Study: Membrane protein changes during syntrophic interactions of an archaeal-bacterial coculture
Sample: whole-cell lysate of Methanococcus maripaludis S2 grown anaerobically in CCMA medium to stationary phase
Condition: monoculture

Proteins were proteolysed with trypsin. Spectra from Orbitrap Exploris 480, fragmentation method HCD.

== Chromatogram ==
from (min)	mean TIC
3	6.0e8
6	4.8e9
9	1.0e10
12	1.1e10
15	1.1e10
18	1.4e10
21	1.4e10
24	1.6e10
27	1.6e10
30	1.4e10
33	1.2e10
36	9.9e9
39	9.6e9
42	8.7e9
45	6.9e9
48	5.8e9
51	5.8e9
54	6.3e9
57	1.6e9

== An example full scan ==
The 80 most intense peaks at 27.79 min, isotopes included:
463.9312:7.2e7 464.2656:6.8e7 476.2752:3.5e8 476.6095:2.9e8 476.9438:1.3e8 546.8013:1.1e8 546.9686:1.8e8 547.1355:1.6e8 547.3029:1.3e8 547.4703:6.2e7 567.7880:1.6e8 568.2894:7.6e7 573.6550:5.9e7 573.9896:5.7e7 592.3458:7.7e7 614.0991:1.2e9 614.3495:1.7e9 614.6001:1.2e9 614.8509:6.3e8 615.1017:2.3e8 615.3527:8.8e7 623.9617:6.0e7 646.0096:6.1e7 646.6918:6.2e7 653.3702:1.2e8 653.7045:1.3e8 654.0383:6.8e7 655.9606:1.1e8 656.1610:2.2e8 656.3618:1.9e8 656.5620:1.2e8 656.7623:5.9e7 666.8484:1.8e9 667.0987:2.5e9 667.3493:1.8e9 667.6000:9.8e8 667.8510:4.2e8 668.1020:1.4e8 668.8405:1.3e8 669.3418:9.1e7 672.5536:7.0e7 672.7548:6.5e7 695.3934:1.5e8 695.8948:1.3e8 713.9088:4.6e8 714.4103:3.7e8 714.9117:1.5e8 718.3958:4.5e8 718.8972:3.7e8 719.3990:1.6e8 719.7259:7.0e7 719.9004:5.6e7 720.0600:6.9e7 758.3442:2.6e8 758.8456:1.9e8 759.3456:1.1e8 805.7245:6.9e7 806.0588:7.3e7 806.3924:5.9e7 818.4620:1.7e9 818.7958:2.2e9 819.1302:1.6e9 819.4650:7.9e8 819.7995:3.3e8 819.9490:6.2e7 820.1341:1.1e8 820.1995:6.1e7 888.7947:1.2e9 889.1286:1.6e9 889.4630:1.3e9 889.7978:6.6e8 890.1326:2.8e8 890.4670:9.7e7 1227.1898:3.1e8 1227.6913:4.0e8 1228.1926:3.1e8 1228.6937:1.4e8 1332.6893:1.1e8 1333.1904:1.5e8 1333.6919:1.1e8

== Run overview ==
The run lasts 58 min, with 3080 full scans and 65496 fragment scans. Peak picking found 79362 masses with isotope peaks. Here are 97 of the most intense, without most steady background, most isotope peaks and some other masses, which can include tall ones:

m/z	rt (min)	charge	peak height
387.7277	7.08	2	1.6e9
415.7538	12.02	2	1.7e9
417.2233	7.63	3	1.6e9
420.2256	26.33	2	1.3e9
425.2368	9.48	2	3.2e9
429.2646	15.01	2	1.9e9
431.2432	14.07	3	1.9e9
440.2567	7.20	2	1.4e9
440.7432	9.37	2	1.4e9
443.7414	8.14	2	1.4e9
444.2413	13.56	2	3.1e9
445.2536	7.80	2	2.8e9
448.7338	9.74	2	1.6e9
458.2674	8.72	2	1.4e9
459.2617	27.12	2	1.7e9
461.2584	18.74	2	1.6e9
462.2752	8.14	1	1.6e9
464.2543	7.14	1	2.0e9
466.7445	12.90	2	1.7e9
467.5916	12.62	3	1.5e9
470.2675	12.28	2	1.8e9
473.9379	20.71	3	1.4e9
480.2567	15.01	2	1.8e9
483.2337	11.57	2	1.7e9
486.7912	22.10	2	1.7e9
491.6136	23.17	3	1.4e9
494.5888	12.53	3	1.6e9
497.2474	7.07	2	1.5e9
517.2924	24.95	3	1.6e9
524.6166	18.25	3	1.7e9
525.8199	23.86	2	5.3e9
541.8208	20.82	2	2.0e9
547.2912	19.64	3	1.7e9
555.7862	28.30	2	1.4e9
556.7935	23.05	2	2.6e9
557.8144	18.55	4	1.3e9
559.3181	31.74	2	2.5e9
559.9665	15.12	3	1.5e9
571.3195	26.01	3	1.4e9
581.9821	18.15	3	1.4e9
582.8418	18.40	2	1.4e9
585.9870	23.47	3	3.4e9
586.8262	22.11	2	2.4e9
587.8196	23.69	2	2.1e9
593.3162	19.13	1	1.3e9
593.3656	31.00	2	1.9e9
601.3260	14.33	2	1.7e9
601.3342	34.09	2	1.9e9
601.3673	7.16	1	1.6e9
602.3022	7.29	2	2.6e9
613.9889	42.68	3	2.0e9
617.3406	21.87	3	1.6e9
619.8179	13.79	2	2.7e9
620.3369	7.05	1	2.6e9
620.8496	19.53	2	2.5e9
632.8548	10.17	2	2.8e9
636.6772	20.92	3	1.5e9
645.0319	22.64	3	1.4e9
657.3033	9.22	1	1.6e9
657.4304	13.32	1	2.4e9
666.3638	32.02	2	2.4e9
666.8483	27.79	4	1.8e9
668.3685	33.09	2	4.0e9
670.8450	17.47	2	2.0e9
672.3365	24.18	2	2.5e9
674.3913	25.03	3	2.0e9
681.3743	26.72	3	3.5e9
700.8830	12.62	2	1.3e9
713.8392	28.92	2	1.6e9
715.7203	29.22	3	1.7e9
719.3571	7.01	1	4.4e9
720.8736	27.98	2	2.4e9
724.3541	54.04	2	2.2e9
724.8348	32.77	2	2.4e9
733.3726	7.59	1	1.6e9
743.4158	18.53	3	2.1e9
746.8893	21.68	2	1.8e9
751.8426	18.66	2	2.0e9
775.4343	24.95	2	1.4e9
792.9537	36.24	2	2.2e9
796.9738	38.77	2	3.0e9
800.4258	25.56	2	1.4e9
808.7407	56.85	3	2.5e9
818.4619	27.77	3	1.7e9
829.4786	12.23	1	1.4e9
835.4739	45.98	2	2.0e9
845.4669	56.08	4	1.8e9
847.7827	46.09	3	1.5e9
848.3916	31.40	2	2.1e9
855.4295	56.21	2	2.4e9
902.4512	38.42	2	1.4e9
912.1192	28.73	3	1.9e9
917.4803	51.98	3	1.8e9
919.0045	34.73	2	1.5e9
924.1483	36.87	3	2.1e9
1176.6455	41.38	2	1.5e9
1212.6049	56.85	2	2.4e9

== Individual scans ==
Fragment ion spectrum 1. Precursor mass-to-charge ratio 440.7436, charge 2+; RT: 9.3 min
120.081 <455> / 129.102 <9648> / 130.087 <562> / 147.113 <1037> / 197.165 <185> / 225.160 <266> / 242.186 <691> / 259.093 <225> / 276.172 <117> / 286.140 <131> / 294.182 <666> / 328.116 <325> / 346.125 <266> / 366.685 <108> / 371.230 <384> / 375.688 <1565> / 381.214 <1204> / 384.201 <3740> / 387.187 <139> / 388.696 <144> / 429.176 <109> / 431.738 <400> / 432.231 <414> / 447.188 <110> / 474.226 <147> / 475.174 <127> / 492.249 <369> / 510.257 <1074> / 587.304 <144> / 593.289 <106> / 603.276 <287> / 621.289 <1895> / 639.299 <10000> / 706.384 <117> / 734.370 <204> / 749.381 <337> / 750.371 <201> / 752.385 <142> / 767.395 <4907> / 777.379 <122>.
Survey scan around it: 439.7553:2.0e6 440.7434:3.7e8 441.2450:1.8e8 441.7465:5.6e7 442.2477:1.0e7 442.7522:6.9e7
Assigned peaks:
639.299  y5
129.102  y1-H2O
767.395  y6
384.201  y6²⁺
621.289  y5-H2O
375.688  y6-NH3²⁺
381.214  y3
510.257  y4
147.113  y1
242.186  b2
294.182  y2
130.087  y1-NH3
120.081  immonium F
432.231  precursor-NH3²⁺
431.738  precursor-H2O²⁺
371.230  b3
492.249  y4-H2O
749.381  y6-H2O
328.116  EES-H2O internal
225.160  b2-NH3
346.125  EES internal
259.093  EE internal
734.370  b6
750.371  y6-NH3
587.304  b5
387.187  KEE internal
276.172  y2-H2O
Sequences that fit:
* LKEESFK - 99%
Protein: Large ribosomal subunit protein eL18 (rpl18e, Q6LXM7)

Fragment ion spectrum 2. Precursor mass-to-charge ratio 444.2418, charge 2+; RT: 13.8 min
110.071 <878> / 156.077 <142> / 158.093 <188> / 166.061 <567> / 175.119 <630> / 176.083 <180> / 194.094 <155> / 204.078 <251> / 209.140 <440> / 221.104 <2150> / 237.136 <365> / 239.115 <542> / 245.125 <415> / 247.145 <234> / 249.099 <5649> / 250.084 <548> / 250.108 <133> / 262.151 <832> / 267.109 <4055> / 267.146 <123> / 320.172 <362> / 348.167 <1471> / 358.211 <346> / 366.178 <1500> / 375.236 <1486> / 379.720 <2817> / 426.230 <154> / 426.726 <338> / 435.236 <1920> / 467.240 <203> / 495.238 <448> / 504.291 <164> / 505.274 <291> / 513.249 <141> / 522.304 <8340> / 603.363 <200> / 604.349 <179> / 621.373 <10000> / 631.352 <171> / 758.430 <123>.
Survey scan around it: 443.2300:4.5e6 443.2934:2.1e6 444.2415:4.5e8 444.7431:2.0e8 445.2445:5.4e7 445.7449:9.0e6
Assigned peaks:
621.373  y5
522.304  y4
249.099  b2-H2O
267.109  b2
379.720  y6²⁺
435.236  precursor-H2O²⁺
366.178  b3
375.236  y3
348.167  b3-H2O
110.071  immonium H
262.151  y2
175.119  y1
239.115  a2
495.238  b4-H2O
209.140  HV-CO internal
245.125  y2-NH3
237.136  HV internal
358.211  y3-NH3
505.274  y4-NH3
247.145  VF internal
603.363  y5-H2O
158.093  y1-NH3
604.349  y5-NH3
504.291  y4-H2O
513.249  b4
758.430  y6
Sequences that fit:
* EHVFLSR - 99%
Protein: Elongation factor 1-alpha (tuf, Q6LXI1)

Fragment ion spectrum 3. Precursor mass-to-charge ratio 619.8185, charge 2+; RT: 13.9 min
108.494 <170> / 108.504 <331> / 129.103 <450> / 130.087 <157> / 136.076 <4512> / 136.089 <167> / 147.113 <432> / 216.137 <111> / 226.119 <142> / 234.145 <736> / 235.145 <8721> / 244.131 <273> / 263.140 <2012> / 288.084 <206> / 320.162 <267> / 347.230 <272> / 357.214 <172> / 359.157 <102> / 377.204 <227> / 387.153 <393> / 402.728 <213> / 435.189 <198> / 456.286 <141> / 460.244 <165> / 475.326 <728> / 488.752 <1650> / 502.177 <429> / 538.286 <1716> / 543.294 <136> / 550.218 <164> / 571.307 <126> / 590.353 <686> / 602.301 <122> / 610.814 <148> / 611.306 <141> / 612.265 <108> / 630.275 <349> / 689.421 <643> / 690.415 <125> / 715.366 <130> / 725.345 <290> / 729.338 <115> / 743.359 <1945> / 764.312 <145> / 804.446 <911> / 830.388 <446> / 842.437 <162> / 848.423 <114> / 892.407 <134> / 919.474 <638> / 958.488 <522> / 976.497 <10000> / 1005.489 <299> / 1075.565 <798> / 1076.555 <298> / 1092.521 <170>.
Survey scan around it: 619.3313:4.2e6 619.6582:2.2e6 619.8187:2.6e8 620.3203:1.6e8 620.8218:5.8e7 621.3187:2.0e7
Assigned peaks:
976.497  y9
235.145  a2
136.076  immonium Y
263.140  b2
538.286  y10²⁺
488.752  y9²⁺
804.446  y7
1075.565  y10
234.145  y2
475.326  y4
590.353  y5
689.421  y6
919.474  y8
958.488  y9-H2O
129.103  y1-H2O
147.113  y1
387.153  VGDD internal
1005.489  b9
244.131  DK internal
347.230  y3
320.162  b3
402.728  y7²⁺
288.084  GDD internal
435.189  b4
357.214  DKI internal
1092.521  b10
460.244  y8²⁺
550.218  b5
130.087  y1-NH3
610.814  precursor-H2O²⁺
764.312  b7
611.306  precursor-NH3²⁺
456.286  VDKI internal
892.407  b8
216.137  y2-H2O
Sequences that fit:
* YVGDDVDKISK - 99%
Protein: S-layer protein (slp, Q6M088)

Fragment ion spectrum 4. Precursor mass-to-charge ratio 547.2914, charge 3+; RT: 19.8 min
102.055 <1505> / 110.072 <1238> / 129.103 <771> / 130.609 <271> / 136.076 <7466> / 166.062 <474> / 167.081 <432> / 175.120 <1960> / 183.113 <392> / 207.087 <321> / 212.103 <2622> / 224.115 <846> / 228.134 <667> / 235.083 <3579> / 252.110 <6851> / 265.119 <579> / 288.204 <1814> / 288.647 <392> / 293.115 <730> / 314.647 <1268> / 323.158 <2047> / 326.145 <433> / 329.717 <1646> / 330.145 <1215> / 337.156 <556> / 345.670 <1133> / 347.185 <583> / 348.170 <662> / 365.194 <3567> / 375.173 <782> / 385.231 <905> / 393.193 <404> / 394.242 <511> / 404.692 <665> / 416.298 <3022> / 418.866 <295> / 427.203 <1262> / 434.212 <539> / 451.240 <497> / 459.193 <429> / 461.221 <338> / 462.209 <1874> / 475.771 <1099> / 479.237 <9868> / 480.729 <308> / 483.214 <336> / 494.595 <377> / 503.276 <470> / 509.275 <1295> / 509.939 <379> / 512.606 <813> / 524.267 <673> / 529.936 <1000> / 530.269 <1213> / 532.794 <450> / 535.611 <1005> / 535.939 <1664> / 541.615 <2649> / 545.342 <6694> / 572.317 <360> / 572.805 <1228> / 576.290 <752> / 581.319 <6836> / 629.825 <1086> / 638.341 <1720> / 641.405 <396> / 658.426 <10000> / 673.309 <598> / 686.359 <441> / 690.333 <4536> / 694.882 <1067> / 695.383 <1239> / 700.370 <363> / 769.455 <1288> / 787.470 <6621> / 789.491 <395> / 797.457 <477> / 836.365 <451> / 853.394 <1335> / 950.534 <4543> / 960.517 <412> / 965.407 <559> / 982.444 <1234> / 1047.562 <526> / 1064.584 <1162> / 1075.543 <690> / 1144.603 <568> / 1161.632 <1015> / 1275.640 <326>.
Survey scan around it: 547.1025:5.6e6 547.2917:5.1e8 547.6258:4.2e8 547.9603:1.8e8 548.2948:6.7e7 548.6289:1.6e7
Assigned peaks:
658.426  y5
479.237  b4
136.076  immonium Y
252.110  b2
581.319  y9²⁺
545.342  y4
787.470  y6
950.534  y7
690.333  b6
235.083  b2-NH3
365.194  b3
416.298  y3
541.615  precursor-NH3³⁺
212.103  NP internal
175.120  y1
462.209  b4-NH3
288.204  y2
638.341  y10²⁺
329.717  y5²⁺
102.055  immonium E
853.394  b7
509.275  y12³⁺
769.455  y6-H2O
427.203  b7²⁺
695.383  y11²⁺ isotope
110.072  immonium H
982.444  b8
572.805  y9-NH3²⁺
1064.584  y8
345.670  b6²⁺
475.771  y7²⁺
629.825  y10-NH3²⁺
694.882  y11²⁺
1161.632  y9
385.231  y6-H2O²⁺
224.115  a2
576.290  b5
293.115  YE internal
228.134  LN internal
348.170  b3-NH3
673.309  b6-NH3
347.185  b3-H2O
265.119  YE-CO internal
1144.603  y9-NH3
965.407  b8-NH3
337.156  b6-NH3²⁺
394.242  y6²⁺
451.240  a4
836.365  b7-NH3
532.794  y8²⁺
326.145  NPN internal
641.405  y5-NH3
288.647  b5²⁺
572.317  y9-H2O²⁺
483.214  b8-NH3²⁺
Sequences that fit:
* NHLNPNYELEKLR - 99%
Protein: Methyl-coenzyme M reductase subunit gamma (mcrG, Q6LWZ6)

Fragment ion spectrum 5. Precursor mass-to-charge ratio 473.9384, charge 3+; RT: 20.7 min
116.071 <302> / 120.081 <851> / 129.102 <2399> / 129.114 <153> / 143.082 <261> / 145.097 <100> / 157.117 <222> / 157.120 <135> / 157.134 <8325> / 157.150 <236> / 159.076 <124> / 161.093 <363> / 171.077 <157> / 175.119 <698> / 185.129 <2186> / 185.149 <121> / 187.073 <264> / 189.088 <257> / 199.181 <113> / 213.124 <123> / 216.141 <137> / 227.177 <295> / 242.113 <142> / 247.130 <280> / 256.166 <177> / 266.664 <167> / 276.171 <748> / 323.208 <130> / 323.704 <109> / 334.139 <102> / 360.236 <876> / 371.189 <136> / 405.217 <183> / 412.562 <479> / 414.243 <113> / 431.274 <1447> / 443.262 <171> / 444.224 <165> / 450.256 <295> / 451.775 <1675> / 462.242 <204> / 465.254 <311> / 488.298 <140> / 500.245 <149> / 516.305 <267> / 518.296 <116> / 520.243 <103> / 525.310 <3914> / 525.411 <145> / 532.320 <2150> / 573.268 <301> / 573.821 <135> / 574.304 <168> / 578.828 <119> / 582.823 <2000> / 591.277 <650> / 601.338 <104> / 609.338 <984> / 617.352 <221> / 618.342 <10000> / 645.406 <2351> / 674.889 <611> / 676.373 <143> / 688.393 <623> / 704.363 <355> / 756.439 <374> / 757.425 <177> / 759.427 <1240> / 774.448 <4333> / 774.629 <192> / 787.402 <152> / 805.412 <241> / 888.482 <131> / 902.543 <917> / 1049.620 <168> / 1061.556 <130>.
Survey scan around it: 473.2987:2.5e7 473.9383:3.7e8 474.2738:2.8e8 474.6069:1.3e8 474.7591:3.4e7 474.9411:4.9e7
Assigned peaks:
618.342  y11²⁺
157.134  a2
774.448  y7
525.310  y9²⁺
645.406  y6
185.129  b2
532.320  y5
582.823  y10²⁺
451.775  y8²⁺
431.274  y4
609.338  y11-H2O²⁺
902.543  y8
360.236  y3
120.081  immonium F
276.171  FK internal
175.119  y1
674.889  y12²⁺
412.562  y11³⁺
756.439  y7-H2O
450.256  y12³⁺
516.305  y9-H2O²⁺
187.073  AD internal
405.217  FKE internal
757.425  y7-NH3
256.166  b3
443.262  y8-NH3²⁺
1049.620  y9
574.304  y10-NH3²⁺
266.664  y5²⁺
129.114  immonium R
216.141  y4²⁺
573.821  y10-H2O²⁺
888.482  b8
323.208  y6²⁺
159.076  AD-CO internal
518.296  FKEL internal
414.243  y4-NH3
520.243  DFKE internal
334.139  ADF internal
Sequences that fit:
* AIADFKELTAGKR - 99%
Protein: 5,10-methylenetetrahydromethanopterin reductase (mer, Q6M159)

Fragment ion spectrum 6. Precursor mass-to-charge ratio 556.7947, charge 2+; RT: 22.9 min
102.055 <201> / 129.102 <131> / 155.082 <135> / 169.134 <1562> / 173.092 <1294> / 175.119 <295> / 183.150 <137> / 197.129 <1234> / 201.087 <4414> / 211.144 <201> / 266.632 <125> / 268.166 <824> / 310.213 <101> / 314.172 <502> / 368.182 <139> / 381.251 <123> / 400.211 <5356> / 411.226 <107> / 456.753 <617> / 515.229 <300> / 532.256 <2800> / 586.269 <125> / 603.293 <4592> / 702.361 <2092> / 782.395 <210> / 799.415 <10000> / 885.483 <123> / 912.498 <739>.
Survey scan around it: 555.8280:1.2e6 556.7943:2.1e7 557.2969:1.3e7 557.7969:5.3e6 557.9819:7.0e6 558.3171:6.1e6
Assigned peaks:
799.415  y7
400.211  y7²⁺
603.293  y5
201.087  b2
532.256  y4
702.361  y6
169.134  PV-CO internal
173.092  a2
197.129  PV internal
268.166  PVA internal
912.498  y8
456.753  y8²⁺
314.172  b3
515.229  y4-NH3
175.119  y1
782.395  y7-NH3
102.055  immonium E
211.144  LP internal
183.150  LP-CO internal
586.269  y5-NH3
381.251  LPVA internal
411.226  b4
310.213  LPV internal
Sequences that fit:
* AELPVAPMER - 99%
Protein: Archaeal histone B (HMmB, Q6LXK3)

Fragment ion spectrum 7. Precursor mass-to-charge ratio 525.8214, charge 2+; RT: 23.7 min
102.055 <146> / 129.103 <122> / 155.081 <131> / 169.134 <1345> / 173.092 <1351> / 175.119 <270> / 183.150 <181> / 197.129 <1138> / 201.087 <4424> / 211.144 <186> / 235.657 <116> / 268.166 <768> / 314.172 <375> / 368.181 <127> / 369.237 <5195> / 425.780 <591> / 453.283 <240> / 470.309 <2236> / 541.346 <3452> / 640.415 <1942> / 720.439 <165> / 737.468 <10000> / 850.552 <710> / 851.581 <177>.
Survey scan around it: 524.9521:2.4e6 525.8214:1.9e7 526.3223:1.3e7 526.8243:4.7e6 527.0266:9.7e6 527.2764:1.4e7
Assigned peaks:
737.468  y7
369.237  y7²⁺
201.087  b2
541.346  y5
470.309  y4
640.415  y6
173.092  a2
169.134  PV-CO internal
197.129  PV internal
268.166  PVA internal
850.552  y8
425.780  y8²⁺
314.172  b3
175.119  y1
453.283  y4-NH3
211.144  LP internal
183.150  LP-CO internal
720.439  y7-NH3
102.055  immonium E
Sequences that fit:
* AELPVAPVVR - 99%
Protein: Archaeal histone A (HMmA, Q6M085)

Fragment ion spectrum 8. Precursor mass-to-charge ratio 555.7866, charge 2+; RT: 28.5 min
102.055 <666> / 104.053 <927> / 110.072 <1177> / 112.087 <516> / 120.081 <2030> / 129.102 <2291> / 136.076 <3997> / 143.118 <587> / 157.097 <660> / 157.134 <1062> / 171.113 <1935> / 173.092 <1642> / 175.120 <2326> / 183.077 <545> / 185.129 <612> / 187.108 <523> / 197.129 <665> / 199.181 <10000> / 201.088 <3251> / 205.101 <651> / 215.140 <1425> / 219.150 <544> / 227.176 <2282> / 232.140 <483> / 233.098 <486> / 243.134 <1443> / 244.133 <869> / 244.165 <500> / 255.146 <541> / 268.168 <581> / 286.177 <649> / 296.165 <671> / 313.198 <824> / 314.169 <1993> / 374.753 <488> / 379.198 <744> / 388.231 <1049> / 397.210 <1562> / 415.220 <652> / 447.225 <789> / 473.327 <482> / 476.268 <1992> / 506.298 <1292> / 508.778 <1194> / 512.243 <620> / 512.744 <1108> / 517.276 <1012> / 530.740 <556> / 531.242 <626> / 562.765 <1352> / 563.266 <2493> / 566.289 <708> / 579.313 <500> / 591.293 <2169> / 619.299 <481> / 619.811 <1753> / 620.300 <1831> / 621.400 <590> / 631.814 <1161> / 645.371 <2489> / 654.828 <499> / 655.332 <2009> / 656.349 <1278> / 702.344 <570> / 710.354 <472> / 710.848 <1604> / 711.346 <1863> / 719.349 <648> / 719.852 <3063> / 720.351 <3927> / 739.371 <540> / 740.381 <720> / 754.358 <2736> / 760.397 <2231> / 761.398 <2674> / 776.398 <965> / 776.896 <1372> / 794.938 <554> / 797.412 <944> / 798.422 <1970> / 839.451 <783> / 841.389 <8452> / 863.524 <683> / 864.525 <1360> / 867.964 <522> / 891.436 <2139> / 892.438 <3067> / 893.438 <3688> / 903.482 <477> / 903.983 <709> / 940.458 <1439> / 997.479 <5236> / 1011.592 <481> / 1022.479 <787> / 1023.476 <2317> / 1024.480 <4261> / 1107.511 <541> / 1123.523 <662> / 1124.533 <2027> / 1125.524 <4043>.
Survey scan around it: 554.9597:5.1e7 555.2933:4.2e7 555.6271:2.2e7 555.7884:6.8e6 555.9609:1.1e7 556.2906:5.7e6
Assigned peaks:
841.389  y7
997.479  y9
136.076  immonium Y
754.358  y6
175.120  y1
591.293  y5
476.268  y4
171.113  b2
940.458  y8
104.053  immonium M
143.118  a2
112.087  immonium R-NH3
232.140  y2
Sequences that fit:
* IGVSYDMLGR - 99%
Protein: A-type ATP synthase subunit B (atpB, Q6LYE6)
Likely interfering peptide: IIEALTMMDKENVR, charge 3, m/z 554.96; its peaks: b2 227.176, y3 388.231, y4 517.276, y5 645.371, y6 760.397, y7 891.436, y8 1022.479, y9 1123.523

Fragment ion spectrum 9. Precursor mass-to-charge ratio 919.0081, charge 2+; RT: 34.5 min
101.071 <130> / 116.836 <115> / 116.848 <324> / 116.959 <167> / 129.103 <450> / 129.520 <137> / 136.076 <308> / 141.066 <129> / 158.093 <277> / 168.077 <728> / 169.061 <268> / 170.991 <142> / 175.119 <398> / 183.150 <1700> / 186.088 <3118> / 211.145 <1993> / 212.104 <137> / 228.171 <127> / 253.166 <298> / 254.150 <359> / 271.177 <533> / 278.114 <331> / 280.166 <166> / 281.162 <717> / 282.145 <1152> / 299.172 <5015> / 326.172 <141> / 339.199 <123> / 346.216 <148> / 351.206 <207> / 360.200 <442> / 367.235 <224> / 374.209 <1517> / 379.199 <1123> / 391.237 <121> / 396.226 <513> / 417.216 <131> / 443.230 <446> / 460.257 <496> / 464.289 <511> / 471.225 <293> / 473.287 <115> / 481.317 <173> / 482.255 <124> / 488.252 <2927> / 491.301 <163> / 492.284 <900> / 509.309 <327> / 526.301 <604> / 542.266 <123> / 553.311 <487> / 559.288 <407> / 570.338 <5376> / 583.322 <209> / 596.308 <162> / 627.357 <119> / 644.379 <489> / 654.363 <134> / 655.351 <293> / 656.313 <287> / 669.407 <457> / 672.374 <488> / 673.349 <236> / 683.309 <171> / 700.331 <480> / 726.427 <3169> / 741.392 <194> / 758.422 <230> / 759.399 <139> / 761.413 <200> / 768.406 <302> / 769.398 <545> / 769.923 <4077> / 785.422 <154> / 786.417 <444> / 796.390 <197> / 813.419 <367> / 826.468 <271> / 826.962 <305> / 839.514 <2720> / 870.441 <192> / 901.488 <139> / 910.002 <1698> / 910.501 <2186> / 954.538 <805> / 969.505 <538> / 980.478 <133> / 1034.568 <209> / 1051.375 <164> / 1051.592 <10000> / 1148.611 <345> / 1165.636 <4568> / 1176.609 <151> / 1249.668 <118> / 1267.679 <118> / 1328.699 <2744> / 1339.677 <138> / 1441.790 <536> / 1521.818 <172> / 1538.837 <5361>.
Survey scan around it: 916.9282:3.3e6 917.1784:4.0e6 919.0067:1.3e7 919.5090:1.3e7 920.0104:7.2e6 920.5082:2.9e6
Assigned peaks:
1051.592  y10
570.338  y5
1538.837  y14
299.172  b3
1165.636  y11
769.923  y14²⁺
726.427  y7
186.088  b2
488.252  PLYN internal
1328.699  y12
839.514  y8
910.501  precursor-H2O²⁺ isotope
211.145  IP internal
183.150  IP-CO internal
910.002  precursor-H2O²⁺
374.209  PLY internal
282.145  b3-NH3
379.199  b4-NH3
492.284  b5-NH3
954.538  y9
168.077  b2-H2O
281.162  b3-H2O
526.301  y10²⁺
769.398  b7-NH3
1441.790  y13
271.177  a3
396.226  b4
644.379  a6
672.374  b6
553.311  y5-NH3
700.331  PLYNPD internal
669.407  y6
786.417  b7
360.200  y3
175.119  y1
254.150  GVP internal
1148.611  y11-NH3
278.114  YN internal
509.309  b5
136.076  immonium Y
768.406  b7-H2O
655.351  b6-NH3
158.093  a2
826.468  y15²⁺
169.061  b2-NH3
758.422  a7
367.235  IGVP internal
1034.568  y10-NH3
583.322  y11²⁺
761.413  y14-NH3²⁺
481.317  a5
1521.818  y14-NH3
491.301  b5-H2O
326.172  PDI internal
212.104  NP internal
654.363  b6-H2O
980.478  b9-H2O
101.071  a1
1249.668  b12-H2O
1267.679  b12
473.287  y4
Sequences that fit:
* QGIPLYNPDIGVPLGQR - 99%
Protein: Methyl-coenzyme M reductase subunit alpha (mcrA, Q6LWZ5)

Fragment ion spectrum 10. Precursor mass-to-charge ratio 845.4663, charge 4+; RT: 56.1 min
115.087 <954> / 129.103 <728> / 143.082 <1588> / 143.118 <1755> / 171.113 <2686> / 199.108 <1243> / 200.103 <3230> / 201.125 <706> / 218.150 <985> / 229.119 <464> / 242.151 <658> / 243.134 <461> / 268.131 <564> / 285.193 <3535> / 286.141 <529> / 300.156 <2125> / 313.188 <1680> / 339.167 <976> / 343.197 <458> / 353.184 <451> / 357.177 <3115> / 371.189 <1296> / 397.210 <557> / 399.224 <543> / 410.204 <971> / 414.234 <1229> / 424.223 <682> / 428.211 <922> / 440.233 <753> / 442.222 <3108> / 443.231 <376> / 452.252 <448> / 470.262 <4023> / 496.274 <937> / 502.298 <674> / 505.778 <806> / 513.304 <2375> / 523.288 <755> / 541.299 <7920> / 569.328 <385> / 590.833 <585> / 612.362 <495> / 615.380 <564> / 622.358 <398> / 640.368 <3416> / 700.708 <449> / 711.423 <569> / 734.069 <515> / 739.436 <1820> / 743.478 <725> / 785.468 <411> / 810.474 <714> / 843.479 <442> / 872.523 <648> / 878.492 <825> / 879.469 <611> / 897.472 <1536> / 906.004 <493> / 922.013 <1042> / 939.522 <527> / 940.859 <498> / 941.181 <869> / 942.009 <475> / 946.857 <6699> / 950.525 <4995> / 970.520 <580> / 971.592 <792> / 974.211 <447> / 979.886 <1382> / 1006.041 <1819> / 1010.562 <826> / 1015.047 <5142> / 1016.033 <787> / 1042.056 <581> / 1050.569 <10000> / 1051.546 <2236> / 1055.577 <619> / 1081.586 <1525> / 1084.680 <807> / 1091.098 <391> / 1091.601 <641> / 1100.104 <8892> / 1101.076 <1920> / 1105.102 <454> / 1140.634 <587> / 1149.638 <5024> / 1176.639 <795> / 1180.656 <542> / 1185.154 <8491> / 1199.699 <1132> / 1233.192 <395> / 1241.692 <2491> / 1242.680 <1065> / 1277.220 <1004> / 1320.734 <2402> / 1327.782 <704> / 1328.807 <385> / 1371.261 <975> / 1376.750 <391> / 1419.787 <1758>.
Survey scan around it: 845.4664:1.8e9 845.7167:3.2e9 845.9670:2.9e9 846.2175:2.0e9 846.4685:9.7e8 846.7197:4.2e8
Assigned peaks:
1050.569  y20²⁺
1100.104  y21²⁺
1185.154  y23²⁺
541.299  b6
946.857  y28³⁺
1015.047  y19²⁺
1149.638  y22²⁺
950.525  y18²⁺
470.262  PTSAI internal
285.193  a4
200.103  b3
357.177  PTSA internal
442.222  b5
171.113  GL internal
1241.692  y24²⁺
1320.734  y26²⁺
513.304  a6
300.156  GLE internal
1006.041  y19-H2O²⁺
1419.787  y28²⁺
143.118  GL-CO internal
313.188  b4
143.082  b2
897.472  b10
1081.586  b12
979.886  y29³⁺
199.108  PT internal
414.234  a5
1199.699  y11
922.013  y17²⁺
1277.220  y25²⁺
218.150  y2
1371.261  y27²⁺
115.087  a2
1010.562  b11
878.492  y16²⁺
1084.680  y10
1176.639  y23-NH3²⁺
971.592  y9
523.288  b6-H2O
743.478  y7
201.125  y2-NH3
1327.782  y12
424.223  b5-H2O
502.298  y5
242.151  AGL internal
872.523  y8
1091.601  y21-NH3²⁺
879.469  b10-H2O
1140.634  y22-H2O²⁺
1042.056  y20-NH3²⁺
268.131  PTS-H2O internal
615.380  y6
399.224  GLEV internal
1180.656  b13
286.141  PTS internal
942.009  y18-NH3²⁺
229.119  EV internal
243.134  LE internal
343.197  SAIA internal
700.708  y20³⁺
785.468  y14²⁺
1233.192  y24-NH3²⁺
1091.098  y21-H2O²⁺
Sequences that fit:
* AAGLEVPTSAIAVVAEGSADELKDLVEKLNGLKA - 99%
Protein: Large ribosomal subunit protein eL8 (rpl7ae, P62426)

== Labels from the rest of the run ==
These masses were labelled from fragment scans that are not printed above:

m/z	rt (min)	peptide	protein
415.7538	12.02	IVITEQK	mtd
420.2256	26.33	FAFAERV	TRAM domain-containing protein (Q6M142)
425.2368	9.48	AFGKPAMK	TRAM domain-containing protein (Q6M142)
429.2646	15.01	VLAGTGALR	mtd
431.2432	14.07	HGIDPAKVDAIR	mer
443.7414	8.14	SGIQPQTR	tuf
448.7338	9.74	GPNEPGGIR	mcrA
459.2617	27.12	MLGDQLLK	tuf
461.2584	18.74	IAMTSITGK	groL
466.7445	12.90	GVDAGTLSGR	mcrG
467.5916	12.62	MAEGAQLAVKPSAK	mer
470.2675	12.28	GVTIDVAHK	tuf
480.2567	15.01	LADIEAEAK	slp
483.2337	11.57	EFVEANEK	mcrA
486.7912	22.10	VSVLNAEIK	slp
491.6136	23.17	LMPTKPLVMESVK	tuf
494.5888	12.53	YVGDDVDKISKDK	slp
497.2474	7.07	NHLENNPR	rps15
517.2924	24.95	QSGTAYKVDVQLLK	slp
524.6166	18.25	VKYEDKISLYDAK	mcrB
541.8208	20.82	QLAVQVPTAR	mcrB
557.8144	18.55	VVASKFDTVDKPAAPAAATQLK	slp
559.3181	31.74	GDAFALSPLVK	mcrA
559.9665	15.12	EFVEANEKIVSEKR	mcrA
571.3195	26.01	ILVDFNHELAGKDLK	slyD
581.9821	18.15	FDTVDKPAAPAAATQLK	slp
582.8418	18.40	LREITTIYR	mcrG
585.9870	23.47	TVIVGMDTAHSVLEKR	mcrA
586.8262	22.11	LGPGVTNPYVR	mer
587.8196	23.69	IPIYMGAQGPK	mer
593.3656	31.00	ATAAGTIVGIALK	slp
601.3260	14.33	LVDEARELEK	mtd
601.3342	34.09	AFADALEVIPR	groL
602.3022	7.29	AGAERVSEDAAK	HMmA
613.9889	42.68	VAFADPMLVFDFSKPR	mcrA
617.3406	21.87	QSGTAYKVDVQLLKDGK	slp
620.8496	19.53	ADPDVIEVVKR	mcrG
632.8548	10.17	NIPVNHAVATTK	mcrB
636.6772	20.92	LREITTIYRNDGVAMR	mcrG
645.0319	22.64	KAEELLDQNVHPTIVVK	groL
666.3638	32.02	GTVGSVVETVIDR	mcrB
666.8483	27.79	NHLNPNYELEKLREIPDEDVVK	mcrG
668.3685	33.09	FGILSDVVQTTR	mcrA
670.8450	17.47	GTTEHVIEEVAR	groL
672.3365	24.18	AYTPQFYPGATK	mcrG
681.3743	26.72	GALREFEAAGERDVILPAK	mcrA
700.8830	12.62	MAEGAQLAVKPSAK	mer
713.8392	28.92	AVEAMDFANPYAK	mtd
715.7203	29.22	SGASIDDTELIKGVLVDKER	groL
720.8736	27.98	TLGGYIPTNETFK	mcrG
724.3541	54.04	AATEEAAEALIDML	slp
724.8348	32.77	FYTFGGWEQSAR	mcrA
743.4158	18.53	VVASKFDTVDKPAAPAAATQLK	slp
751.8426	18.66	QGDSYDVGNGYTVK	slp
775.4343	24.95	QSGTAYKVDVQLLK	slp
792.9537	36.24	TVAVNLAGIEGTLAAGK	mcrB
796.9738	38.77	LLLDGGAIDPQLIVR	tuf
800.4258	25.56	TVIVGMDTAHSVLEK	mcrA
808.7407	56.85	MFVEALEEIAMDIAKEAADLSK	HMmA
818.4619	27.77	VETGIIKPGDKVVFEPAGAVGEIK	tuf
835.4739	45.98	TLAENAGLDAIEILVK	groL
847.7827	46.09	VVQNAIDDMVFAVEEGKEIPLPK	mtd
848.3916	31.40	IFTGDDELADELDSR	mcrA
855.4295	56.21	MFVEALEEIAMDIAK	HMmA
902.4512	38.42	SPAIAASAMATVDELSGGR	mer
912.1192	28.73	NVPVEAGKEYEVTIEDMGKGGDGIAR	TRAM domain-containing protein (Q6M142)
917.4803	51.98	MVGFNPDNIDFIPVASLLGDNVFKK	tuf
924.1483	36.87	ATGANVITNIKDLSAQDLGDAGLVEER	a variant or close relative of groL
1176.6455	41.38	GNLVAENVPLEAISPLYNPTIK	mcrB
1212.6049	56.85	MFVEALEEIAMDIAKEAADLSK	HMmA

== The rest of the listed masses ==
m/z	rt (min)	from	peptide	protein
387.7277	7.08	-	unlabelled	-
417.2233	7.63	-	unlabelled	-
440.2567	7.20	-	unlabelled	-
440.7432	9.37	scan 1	LKEESFK	rpl18e
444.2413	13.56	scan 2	EHVFLSR	tuf
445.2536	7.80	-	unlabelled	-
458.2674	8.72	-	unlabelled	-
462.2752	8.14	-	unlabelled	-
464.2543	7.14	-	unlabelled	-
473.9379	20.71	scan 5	AIADFKELTAGKR	mer
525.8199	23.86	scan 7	AELPVAPVVR	HMmA
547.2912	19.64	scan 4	NHLNPNYELEKLR	mcrG
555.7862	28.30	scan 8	IGVSYDMLGR	atpB
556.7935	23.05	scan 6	AELPVAPMER	HMmB
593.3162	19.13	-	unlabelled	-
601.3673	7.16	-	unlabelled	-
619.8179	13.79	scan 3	YVGDDVDKISK	slp
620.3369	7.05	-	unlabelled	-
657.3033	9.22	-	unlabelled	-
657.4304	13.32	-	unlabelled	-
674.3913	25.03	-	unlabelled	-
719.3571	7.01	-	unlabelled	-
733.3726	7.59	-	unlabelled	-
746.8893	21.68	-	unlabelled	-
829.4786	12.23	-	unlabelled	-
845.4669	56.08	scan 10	AAGLEVPTSAIAVVAEGSADELKDLVEKLNGLKA	rpl7ae
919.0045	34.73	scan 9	QGIPLYNPDIGVPLGQR	mcrA

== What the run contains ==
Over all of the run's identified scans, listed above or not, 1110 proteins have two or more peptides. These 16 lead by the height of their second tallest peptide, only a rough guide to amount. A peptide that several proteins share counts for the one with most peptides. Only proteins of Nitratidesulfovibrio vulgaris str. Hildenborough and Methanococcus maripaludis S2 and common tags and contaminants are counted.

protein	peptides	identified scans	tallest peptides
Archaeal histone A (HMmA, Q6M085)	27	122	5.3e9 4.4e9 2.6e9
Methyl-coenzyme M reductase subunit alpha (mcrA, Q6LWZ5)	159	464	4.0e9 3.5e9 3.4e9
Elongation factor 1-alpha (tuf, Q6LXI1)	147	602	3.1e9 3.0e9 1.8e9
Methyl-coenzyme M reductase subunit gamma (mcrG, Q6LWZ6)	102	384	2.5e9 2.5e9 2.4e9
Methyl-coenzyme M reductase subunit beta (mcrB, Q6LWZ9)	121	541	2.8e9 2.4e9 2.2e9
S-layer protein (slp, Q6M088)	128	840	2.7e9 2.2e9 2.1e9
5,10-methylenetetrahydromethanopterin reductase (mer, Q6M159)	106	463	2.4e9 2.1e9 1.9e9
Thermosome subunit (groL, A0A2L1CBG1)	124	524	2.1e9 2.0e9 2.0e9
TRAM domain-containing protein (MMP0076, Q6M142)	23	64	3.2e9 1.9e9 1.3e9
F420-dependent methylenetetrahydromethanopterin dehydrogenase (mtd, Q6M099)	70	250	1.9e9 1.7e9 1.7e9
A-type ATP synthase subunit B (atpB, Q6LYE6)	63	220	1.4e9 1.3e9 9.3e8
Tetrahydromethanopterin S-methyltransferase subunit H (mtrH, Q6LWY7)	56	187	1.3e9 1.3e9 9.3e8
Archaeal histone B (HMmB, Q6LXK3)	19	53	2.6e9 1.2e9 5.3e8
Small ribosomal subunit protein eS28 (rps28e, Q6LZI8)	8	53	1.2e9 1.1e9 1.4e8
Small ribosomal subunit protein uS7 (rps7, Q6LXI3)	35	126	1.0e9 9.2e8 5.7e8
Large ribosomal subunit protein eL18 (rpl18e, Q6LXM7)	21	33	1.4e9 9.2e8 6.4e8

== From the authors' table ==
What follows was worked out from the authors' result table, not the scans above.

**Proteome of Methanococcus maripaludis S2 grown alone (rows 1–207 of 1656)**

Methanococcus maripaludis is a mesophilic marine methanogenic archaeon that reduces carbon dioxide to methane using hydrogen or formate. Here it was grown anaerobically at 37 °C without a partner, as the monoculture reference for syntrophic cocultures with Desulfovibrio vulgaris. Stationary-phase cells were lysed by sonication and digested as whole lysates.

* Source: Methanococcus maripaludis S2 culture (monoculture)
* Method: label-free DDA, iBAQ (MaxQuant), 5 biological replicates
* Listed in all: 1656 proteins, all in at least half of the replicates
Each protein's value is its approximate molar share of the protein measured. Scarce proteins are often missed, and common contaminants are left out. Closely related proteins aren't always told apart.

gene,accession,protein name,matched species,amount (ppm)
HMmA,Q6M085,Archaeal histone A,Methanococcus maripaludis,62000
HMmB,Q6LXK3,Archaeal histone B,Methanococcus maripaludis,31000
slp,Q6M088,S-layer protein,Methanococcus maripaludis,28000
MMP0076,Q6M142,TRAM domain-containing protein,Methanococcus maripaludis,23000
mcrG,Q6LWZ6,Methyl-coenzyme M reductase subunit gamma,Methanococcus maripaludis,21000
mcrA,Q6LWZ5,Methyl-coenzyme M reductase subunit alpha,Methanococcus maripaludis,19000
mcrB,Q6LWZ9,Methyl-coenzyme M reductase subunit beta,Methanococcus maripaludis,16000
rpl31e,Q6M155,Large ribosomal subunit protein eL31,Methanococcus maripaludis,16000
mtrH,Q6LWY7,Tetrahydromethanopterin S-methyltransferase subunit H,Methanococcus maripaludis,16000
tuf,Q6LXI1,Elongation factor 1-alpha,Methanococcus maripaludis,16000
mer,Q6M159,"5,10-methylenetetrahydromethanopterin reductase",Methanococcus maripaludis,14000
rps27e,Q6LWK1,30S ribosomal protein S27e,Methanococcus maripaludis,14000
rps28e,Q6LZI8,Small ribosomal subunit protein eS28,Methanococcus maripaludis,14000
rpl39e,Q6M0V9,Large ribosomal subunit protein eL39,Methanococcus maripaludis,13000
mtd,Q6M099,F420-dependent methylenetetrahydromethanopterin dehydrogenase,Methanococcus maripaludis,11000
hsp60,Q6LX38,"Chaperonin GroEL (Thermosome, HSP60 family)",Methanococcus maripaludis,11000
rpl19e,Q6LXD5,50S ribosomal protein L19e,Methanococcus maripaludis,11000
rps8e,P61300,Small ribosomal subunit protein eS8,Methanococcus maripaludis,9800
adkA,Q6LYG0,Adenylate kinase,Methanococcus maripaludis,8900
rps19e,Q6M0W2,30S ribosomal protein S19e,Methanococcus maripaludis,8600
rps2,Q6LZG2,Small ribosomal subunit protein uS2,Methanococcus maripaludis,8500
rpl3,Q6LX10,Large ribosomal subunit protein uL3,Methanococcus maripaludis,8200
rpl29,Q6LXE6,Large ribosomal subunit protein uL29,Methanococcus maripaludis,7300
rpl22,P62649,Large ribosomal subunit protein uL22,Methanococcus maripaludis,7300
rps15,Q6LWX5,Small ribosomal subunit protein uS15,Methanococcus maripaludis,7300
rps4,Q6LXN0,Small ribosomal subunit protein uS4,Methanococcus maripaludis,7200
rpl32e,Q6LXD6,Large ribosomal subunit protein eL32,Methanococcus maripaludis,6900
slyD,Q6LZQ2,Peptidyl-prolyl cis-trans isomerase,Methanococcus maripaludis,6800
rpl13,Q6LXM6,Large ribosomal subunit protein uL13,Methanococcus maripaludis,6800
mtrG,Q6LWY8,Tetrahydromethanopterin S-methyltransferase subunit G,Methanococcus maripaludis,6700
rpl18e,Q6LXM7,Large ribosomal subunit protein eL18,Methanococcus maripaludis,6600
rps7,Q6LXI3,Small ribosomal subunit protein uS7,Methanococcus maripaludis,6200
rpl15e,P61370,Large ribosomal subunit protein eL15,Methanococcus maripaludis,6200
rps17e,Q6LZP7,Small ribosomal subunit protein eS17,Methanococcus maripaludis,6200
glnA,O59648,Glutamine synthetase,Methanococcus maripaludis,6200
rpl37ae,Q6M0M1,Large ribosomal subunit protein eL43,Methanococcus maripaludis,5900
mtrA,Q6LWZ0,Tetrahydromethanopterin S-methyltransferase subunit A,Methanococcus maripaludis,5900
rpl4,P60846,Large ribosomal subunit protein uL4,Methanococcus maripaludis,5900
rpl5,Q6LXE0,Large ribosomal subunit protein uL5,Methanococcus maripaludis,5800
rps8,Q6LXD8,Small ribosomal subunit protein uS8,Methanococcus maripaludis,5800
rpl14,Q6LXE3,Large ribosomal subunit protein uL14,Methanococcus maripaludis,5700
rps19,Q6LX07,Small ribosomal subunit protein uS19,Methanococcus maripaludis,5700
vhuA,Q6LWL5,F420-non-reducing hydrogenase subunit alpha,Methanococcus maripaludis,5600
rps3ae,Q6LZG0,Small ribosomal subunit protein eS1,Methanococcus maripaludis,5600
MMP1646,Q6LWR1,Conserved hypothetical archaeal protein,Methanococcus maripaludis,5500
rps9,Q6LXM5,Small ribosomal subunit protein uS9,Methanococcus maripaludis,5400
rps4e,P62428,Small ribosomal subunit protein eS4,Methanococcus maripaludis,5300
rps24e,P61193,Small ribosomal subunit protein eS24,Methanococcus maripaludis,5300
rpl18a,Q6M157,Large ribosomal subunit protein eL20,Methanococcus maripaludis,5200
rps11,Q6LXM9,Small ribosomal subunit protein uS11,Methanococcus maripaludis,4900
rps12,Q6LXI4,Small ribosomal subunit protein uS12,Methanococcus maripaludis,4900
atpB,Q6LYE6,A-type ATP synthase subunit B,Methanococcus maripaludis,4800
fruB,Q6LXG6,Coenzyme F420-reducing hydrogenase subunit beta,Methanococcus maripaludis,4800
rps5,Q6LXD3,Small ribosomal subunit protein uS5,Methanococcus maripaludis,4700
asd,Q6LXG0,Aspartate-semialdehyde dehydrogenase,Methanococcus maripaludis,4600
eif5a,Q6LYN8,Translation initiation factor 5A,Methanococcus maripaludis,4600
rpl1,Q6M0L0,Large ribosomal subunit protein uL1,Methanococcus maripaludis,4600
rps6e,Q6LXY7,Small ribosomal subunit protein eS6,Methanococcus maripaludis,4500
rpl24,Q6LXE2,Large ribosomal subunit protein uL24,Methanococcus maripaludis,4500
rpl11,P62445,Large ribosomal subunit protein uL11,Methanococcus maripaludis,4400
atpA,Q6LYE7,A-type ATP synthase subunit A,Methanococcus maripaludis,4400
ftr,Q6LWU5,Formylmethanofuran--tetrahydromethanopterin formyltransferase,Methanococcus maripaludis,4300
rps10,Q6LXI0,Small ribosomal subunit protein uS10,Methanococcus maripaludis,4200
MMP0916,Q6LYS2,PRC domain-containing protein,Methanococcus maripaludis,4100
aroA',Q6LZE3,"2-amino-3,7-dideoxy-D-threo-hept-6-ulosonate synthase",Methanococcus maripaludis,4000
rps17,Q6LXE4,Small ribosomal subunit protein uS17,Methanococcus maripaludis,4000
rpl23,Q6LX09,Large ribosomal subunit protein uL23,Methanococcus maripaludis,3800
rpl6,Q6LXD7,Large ribosomal subunit protein uL6,Methanococcus maripaludis,3700
rpl10e,Q6LXR0,Large ribosomal subunit protein uL16,Methanococcus maripaludis,3700
rpl40e,P62026,Large ribosomal subunit protein eL40,Methanococcus maripaludis,3700
fruA,Q6LXG9,Coenzyme F420-reducing hydrogenase subunit alpha,Methanococcus maripaludis,3600
rpl2,Q6LX08,Large ribosomal subunit protein uL2,Methanococcus maripaludis,3500
rpl30,Q6LXD2,Large ribosomal subunit protein uL30,Methanococcus maripaludis,3500
rps27ae,Q6M029,Small ribosomal subunit protein eS31,Methanococcus maripaludis,3400
rpl10,Q6M0L1,Large ribosomal subunit protein uL10,Methanococcus maripaludis,3400
rpl14e,Q6LZK2,Large ribosomal subunit protein eL14,Methanococcus maripaludis,3200
pfdB,Q6M0M5,Prefoldin subunit beta,Methanococcus maripaludis,3200
ilvC,Q6LZH4,Ketol-acid reductoisomerase (NADP(+)),Methanococcus maripaludis,3100
atpE,Q6LYF0,A-type ATP synthase subunit E,Methanococcus maripaludis,3100
rps3,Q6LXE7,Small ribosomal subunit protein uS3,Methanococcus maripaludis,3100
rpl15,Q6LXD1,Large ribosomal subunit protein uL15,Methanococcus maripaludis,3000
vhuD,Q6LWL3,F420-non-reducing hydrogenase vhu iron-sulfur subunit D,Methanococcus maripaludis,3000
rpl21e,Q6M125,Large ribosomal subunit protein eL21,Methanococcus maripaludis,2900
nusA,Q6LXI5,Probable transcription termination protein NusA,Methanococcus maripaludis,2800
atpH,Q6LYF3,"A1A0 ATPase, subunit H",Methanococcus maripaludis,2700
rpl18,Q6LXD4,Large ribosomal subunit protein uL18,Methanococcus maripaludis,2700
MMP0176,Q6M0U2,CDC48 cell division cycle protein family member,Methanococcus maripaludis,2700
hdrC2,Q6LYD7,"H(2)/formate:CoB-CoM heterodisulfide,ferredoxin reductase subunit C2",Methanococcus maripaludis,2700
hmd,Q6M0Z1,"5,10-methenyltetrahydromethanopterin hydrogenase",Methanococcus maripaludis,2600
rpl7ae,P62426,Large ribosomal subunit protein eL8,Methanococcus maripaludis,2500
fusA,Q6LXI2,Elongation factor 2,Methanococcus maripaludis,2400
mch,Q6LY02,Methenyltetrahydromethanopterin cyclohydrolase,Methanococcus maripaludis,2400
MMP1212,Q6LXY2,Acetyl-CoA C-acetyltransferase,Methanococcus maripaludis,2400
MMP0157,Q6M0W1,DNA-binding protein MMP0157,Methanococcus maripaludis,2300
P1,Q6M0L2,50S ribosomal protein L12,Methanococcus maripaludis,2300
ftsZ,Q6LXB6,Cell division protein FtsZ,Methanococcus maripaludis,2300
MMP1211,Q6LXY3,Hydroxymethylglutaryl-CoA synthase,Methanococcus maripaludis,2300
atpD,Q6LYE5,A-type ATP synthase subunit D,Methanococcus maripaludis,2200
fwdC,P0CW43,Tungsten-containing formylmethanofuran dehydrogenase 2 subunit C,Methanococcus maripaludis,2200
glnB,Q6M151,Nitrogen regulatory protein P-II,Methanococcus maripaludis,2200
MMP1406,Q6LXE5,Protein translation factor SUI1 homolog,Methanococcus maripaludis,2100
rpl30e,Q6LXI6,Large ribosomal subunit protein eL30,Methanococcus maripaludis,2100
aspC,Q6M080,Aspartate aminotransferase,Methanococcus maripaludis,2100
MMP0407,Q6M064,Conserved hypothetical archaeal protein with 2 CBS domains,Methanococcus maripaludis,2100
or900,Q6LWY9,Tetrahydromethanopterin S-methyltransferase subunit A,Methanococcus maripaludis,2100
MMP0585,Q6LZN9,Universal stress protein (Usp),Methanococcus maripaludis,2000
fwdB,Q6LWL8,Tungsten-containing formylmethanofuran dehydrogenase 2 subunit B,Methanococcus maripaludis,2000
MMP1136,Q6LY55,Rubrerythrin,Methanococcus maripaludis,2000
hdrB2,Q6LYD8,"H(2)/formate:CoB-CoM heterodisulfide,ferredoxin reductase subunit B2",Methanococcus maripaludis,2000
MMP1047,Q6LYE4,DUF22 domain-containing protein,Methanococcus maripaludis,2000
MMP1135,Q6LY56,Flavodoxin:Beta-lactamase-like,Methanococcus maripaludis,2000
MMP1016,Q6LYH5,CBS domain-containing protein,Methanococcus maripaludis,2000
hdrA,Q6LWL2,"H(2)/formate:CoB-CoM heterodisulfide,ferredoxin reductase subunit A",Methanococcus maripaludis,2000
hsp20,Q6LZE5,Heat shock protein Hsp20,Methanococcus maripaludis,1900
mat,P0CW63,S-adenosylmethionine synthase,Methanococcus maripaludis,1900
gap,Q6M0E6,Glyceraldehyde-3-phosphate dehydrogenase,Methanococcus maripaludis,1900
MMP1188,Q6LY05,UPF0147 protein MMP1188,Methanococcus maripaludis,1900
cbiX,P61819,Sirohydrochlorin cobaltochelatase,Methanococcus maripaludis,1900
purC,Q6LZT3,Phosphoribosylaminoimidazole-succinocarboxamide synthase,Methanococcus maripaludis,1800
psmA,Q6M0L9,Proteasome subunit alpha,Methanococcus maripaludis,1800
atpF,Q6LYE8,A-type ATP synthase subunit F,Methanococcus maripaludis,1800
rps13,Q6LXN1,Small ribosomal subunit protein uS13,Methanococcus maripaludis,1800
rpl24e,P61123,Large ribosomal subunit protein eL24,Methanococcus maripaludis,1800
leuD,Q6M0Y2,3-isopropylmalate dehydratase small subunit,Methanococcus maripaludis,1800
ppsA,Q6LY97,Phosphoenolpyruvate synthase,Methanococcus maripaludis,1700
MMP0059,Q6M158,Conserved hypothetical archaeal protein,Methanococcus maripaludis,1700
ftsz2,Q6LX52,Cell division protein FtsZ,Methanococcus maripaludis,1700
fwdA,Q6LXU8,"Tungsten containing formylmethanofuran dehydrogenase, subunit A",Methanococcus maripaludis,1700
atpC,Q6LYE9,V-type ATP synthase subunit C,Methanococcus maripaludis,1700
argG,P61527,Argininosuccinate synthase,Methanococcus maripaludis,1600
pdxS,Q6M115,Pyridoxal 5'-phosphate synthase subunit PdxS,Methanococcus maripaludis,1600
fwdD,Q6LXU9,"Tungsten containing formylmethanofuran dehydrogenase, subunit D",Methanococcus maripaludis,1600
flaE,Q6LWN8,Flagella accessory protein E,Methanococcus maripaludis,1600
vhuG,Q6LWL4,F420-non-reducing hydrogenase subunit,Methanococcus maripaludis,1600
MMP1213,Q6LXY1,Transcriptional regulator,Methanococcus maripaludis,1500
MMP1251,Q6LXU6,CBS domain-containing protein,Methanococcus maripaludis,1500
purP,Q6LXH8,5-formaminoimidazole-4-carboxamide-1-(beta)-D-ribofuranosyl 5'-monophosphate synthetase,Methanococcus maripaludis,1400
thrC,Q6M0Y3,Threonine synthase,Methanococcus maripaludis,1400
MMP0716,Q6LZB3,Acetohydroxyacid synthase small subunit Related,Methanococcus maripaludis,1400
fbp,Q6M0F4,"Fructose-1,6-bisphosphate aldolase/phosphatase",Methanococcus maripaludis,1400
eif1a,Q6LZM1,Translation initiation factor 1A,Methanococcus maripaludis,1400
MMP1637,Q6LWR9,Conserved hypothetical archaeal protein,Methanococcus maripaludis,1400
DVU_2752,Q727V2,Rhodanese-like domain protein,Nitratidesulfovibrio vulgaris,1400
atpI,Q6LYF2,V-type ATP synthase subunit I,Methanococcus maripaludis,1300
rpl34e,Q6LZK0,Large ribosomal subunit protein eL34,Methanococcus maripaludis,1300
MMP0248,Q6M0M2,DNA-directed RNA polymerase related protein,Methanococcus maripaludis,1300
MMP0440,Q6M032,DNA-directed RNA polymerase subunit E,Methanococcus maripaludis,1300
fwdF,Q6LXV1,"Tungsten containing formylmethanofuran dehydrogenase, subunit F",Methanococcus maripaludis,1300
leuB,Q6LZT4,3-isopropylmalate dehydrogenase,Methanococcus maripaludis,1300
MMP0736,Q6LZ93,Conserved hypothetical archaeal protein,Methanococcus maripaludis,1300
MMP1586,Q6LWW8,Conserved hypothetical archaeal protein,Methanococcus maripaludis,1200
MMP1035,Q6LYF6,NfeD domain-containing protein,Methanococcus maripaludis,1200
fruG,Q6LXG7,Coenzyme F420-reducing hydrogenase subunit gamma,Methanococcus maripaludis,1200
serS,O30520,Type-2 serine--tRNA ligase,Methanococcus maripaludis,1200
nac,Q6M0I0,Nascent polypeptide-associated complex protein,Methanococcus maripaludis,1200
ald,Q6LX40,Alanine dehydrogenase,Methanococcus maripaludis,1200
mcrD,Q6LWZ8,"Methyl-coenzyme M reductase I, protein D",Methanococcus maripaludis,1200
eno,Q6M075,Enolase,Methanococcus maripaludis,1200
fdhC,Q6LXP8,Formate transporter,Methanococcus maripaludis,1200
flaD,Q6LWN9,Flagella accessory protein D,Methanococcus maripaludis,1200
ppiB,Q6LY62,Peptidylprolyl isomerase,Methanococcus maripaludis,1100
ahcY,Q6LYR8,S-inosyl-L-homocysteine hydrolase,Methanococcus maripaludis,1100
MMP0633,Q6LZJ4,Rubrerythrin,Methanococcus maripaludis,1100
arsA,Q6M0V5,Putative arsenical pump-driving ATPase,Methanococcus maripaludis,1100
flaB1,Q6LWP3,Flagellin,Methanococcus maripaludis,1100
MMP0155,Q6M0W3,CRM domain-containing protein,Methanococcus maripaludis,1100
leuC,Q6LY44,3-isopropylmalate dehydratase large subunit,Methanococcus maripaludis,1100
purA,Q6LXC0,Adenylosuccinate synthetase,Methanococcus maripaludis,1100
MMP1643,Q6LWR4,Cell division protein SepF,Methanococcus maripaludis,1000
mtrB,Q6LWZ1,Tetrahydromethanopterin S-methyltransferase subunit B,Methanococcus maripaludis,1000
eif2b,Q6M0H3,Translation initiation factor 2 subunit beta,Methanococcus maripaludis,980
MMP1168,Q6LY25,ABC transporter ATP-binding protein,Methanococcus maripaludis,980
ribH,P61730,"6,7-dimethyl-8-ribityllumazine synthase",Methanococcus maripaludis,960
MMP0091,Q6M127,Conserved hypothetical archaeal protein,Methanococcus maripaludis,960
MMP1615,Q6LWU1,FeS_assembly_P domain-containing protein,Methanococcus maripaludis,950
MMP0082,Q6M136,Glutamate synthase large subunit archaeal subunit 3,Methanococcus maripaludis,940
thrS,Q6M057,Threonine--tRNA ligase,Methanococcus maripaludis,920
porA,Q6LX47,Pyruvate oxidoreductase (Synthase) subunit alpha,Methanococcus maripaludis,920
MMP1169,Q6LY24,SUF system FeS cluster assembly SufBD core domain-containing protein,Methanococcus maripaludis,920
MMP0083,Q6M135,Conserved archaeal protein,Methanococcus maripaludis,920
MMP1498,Q6LX54,Uncharacterized protein,Methanococcus maripaludis,910
MMP0272,Q6M0J8,ABC transporter ATPase subunit,Methanococcus maripaludis,910
tal,Q6LXP1,Probable transaldolase,Methanococcus maripaludis,890
MMP0388,Q6M083,Digeranylgeranylglycerophospholipid reductase,Methanococcus maripaludis,880
rpoB1,Q6LXI9,DNA-directed RNA polymerase subunit beta,Methanococcus maripaludis,880
cheY,Q6LYQ5,Chemotaxis protein CheY,Methanococcus maripaludis,870
MMP0025,Q6M192,Heavy metal-binding domain-containing protein,Methanococcus maripaludis,860
dapB,Q6LYR5,4-hydroxy-tetrahydrodipicolinate reductase,Methanococcus maripaludis,850
thiM,Q6LY53,Hydroxyethylthiazole kinase,Methanococcus maripaludis,850
MMP1533,Q6LX20,Conserved hypothetical Archael protein,Methanococcus maripaludis,840
argF,Q6LZS1,Ornithine carbamoyltransferase,Methanococcus maripaludis,840
aspS,Q6LWU0,Aspartate--tRNA(Asp/Asn) ligase,Methanococcus maripaludis,810
pyrH,Q6M086,Uridylate kinase,Methanococcus maripaludis,810
rpoA1,Q6LXI8,DNA-directed RNA polymerase subunit,Methanococcus maripaludis,800
ef1b,Q6LXF0,Elongation factor 1-beta,Methanococcus maripaludis,790
rpl44e,Q6LWK0,50S ribosomal protein L44e,Methanococcus maripaludis,780
MMP0704,Q6LZC5,Iron-sulfur cluster carrier protein,Methanococcus maripaludis,780
psmB,Q6LZD4,Proteasome subunit beta,Methanococcus maripaludis,770
rpoK,Q6LXM3,"DNA-directed RNA polymerase, subunit K",Methanococcus maripaludis,770
MMP0961,Q6LYM9,DUF2193 domain-containing protein,Methanococcus maripaludis,770
MMP1156,Q6LY37,CMD domain-containing protein,Methanococcus maripaludis,760
aroB',Q6M1B0,3-dehydroquinate synthase,Methanococcus maripaludis,760
porB,Q6LX48,Pyruvate oxidoreductase (Synthase) subunit beta,Methanococcus maripaludis,750
atwA,Q6LZK7,"Methyl coenzyme M reductase, component A2",Methanococcus maripaludis,750
dnaG,Q6LXR3,DNA primase DnaG,Methanococcus maripaludis,750
dapA,Q6LZP8,4-hydroxy-tetrahydrodipicolinate synthase,Methanococcus maripaludis,750
aIF2,Q6LWK2,"Translation initiation factor aIF-2, subunit alpha",Methanococcus maripaludis,720

Archaeal histones A and B lead the list, followed by the S-layer protein and the three subunits of methyl-coenzyme M reductase, which catalyses the final methane-forming step. Many ribosomal proteins, including archaeal-specific ones, and the methyl-transfer enzymes Mer, Mtd and the Mtr subunits are also among the most abundant.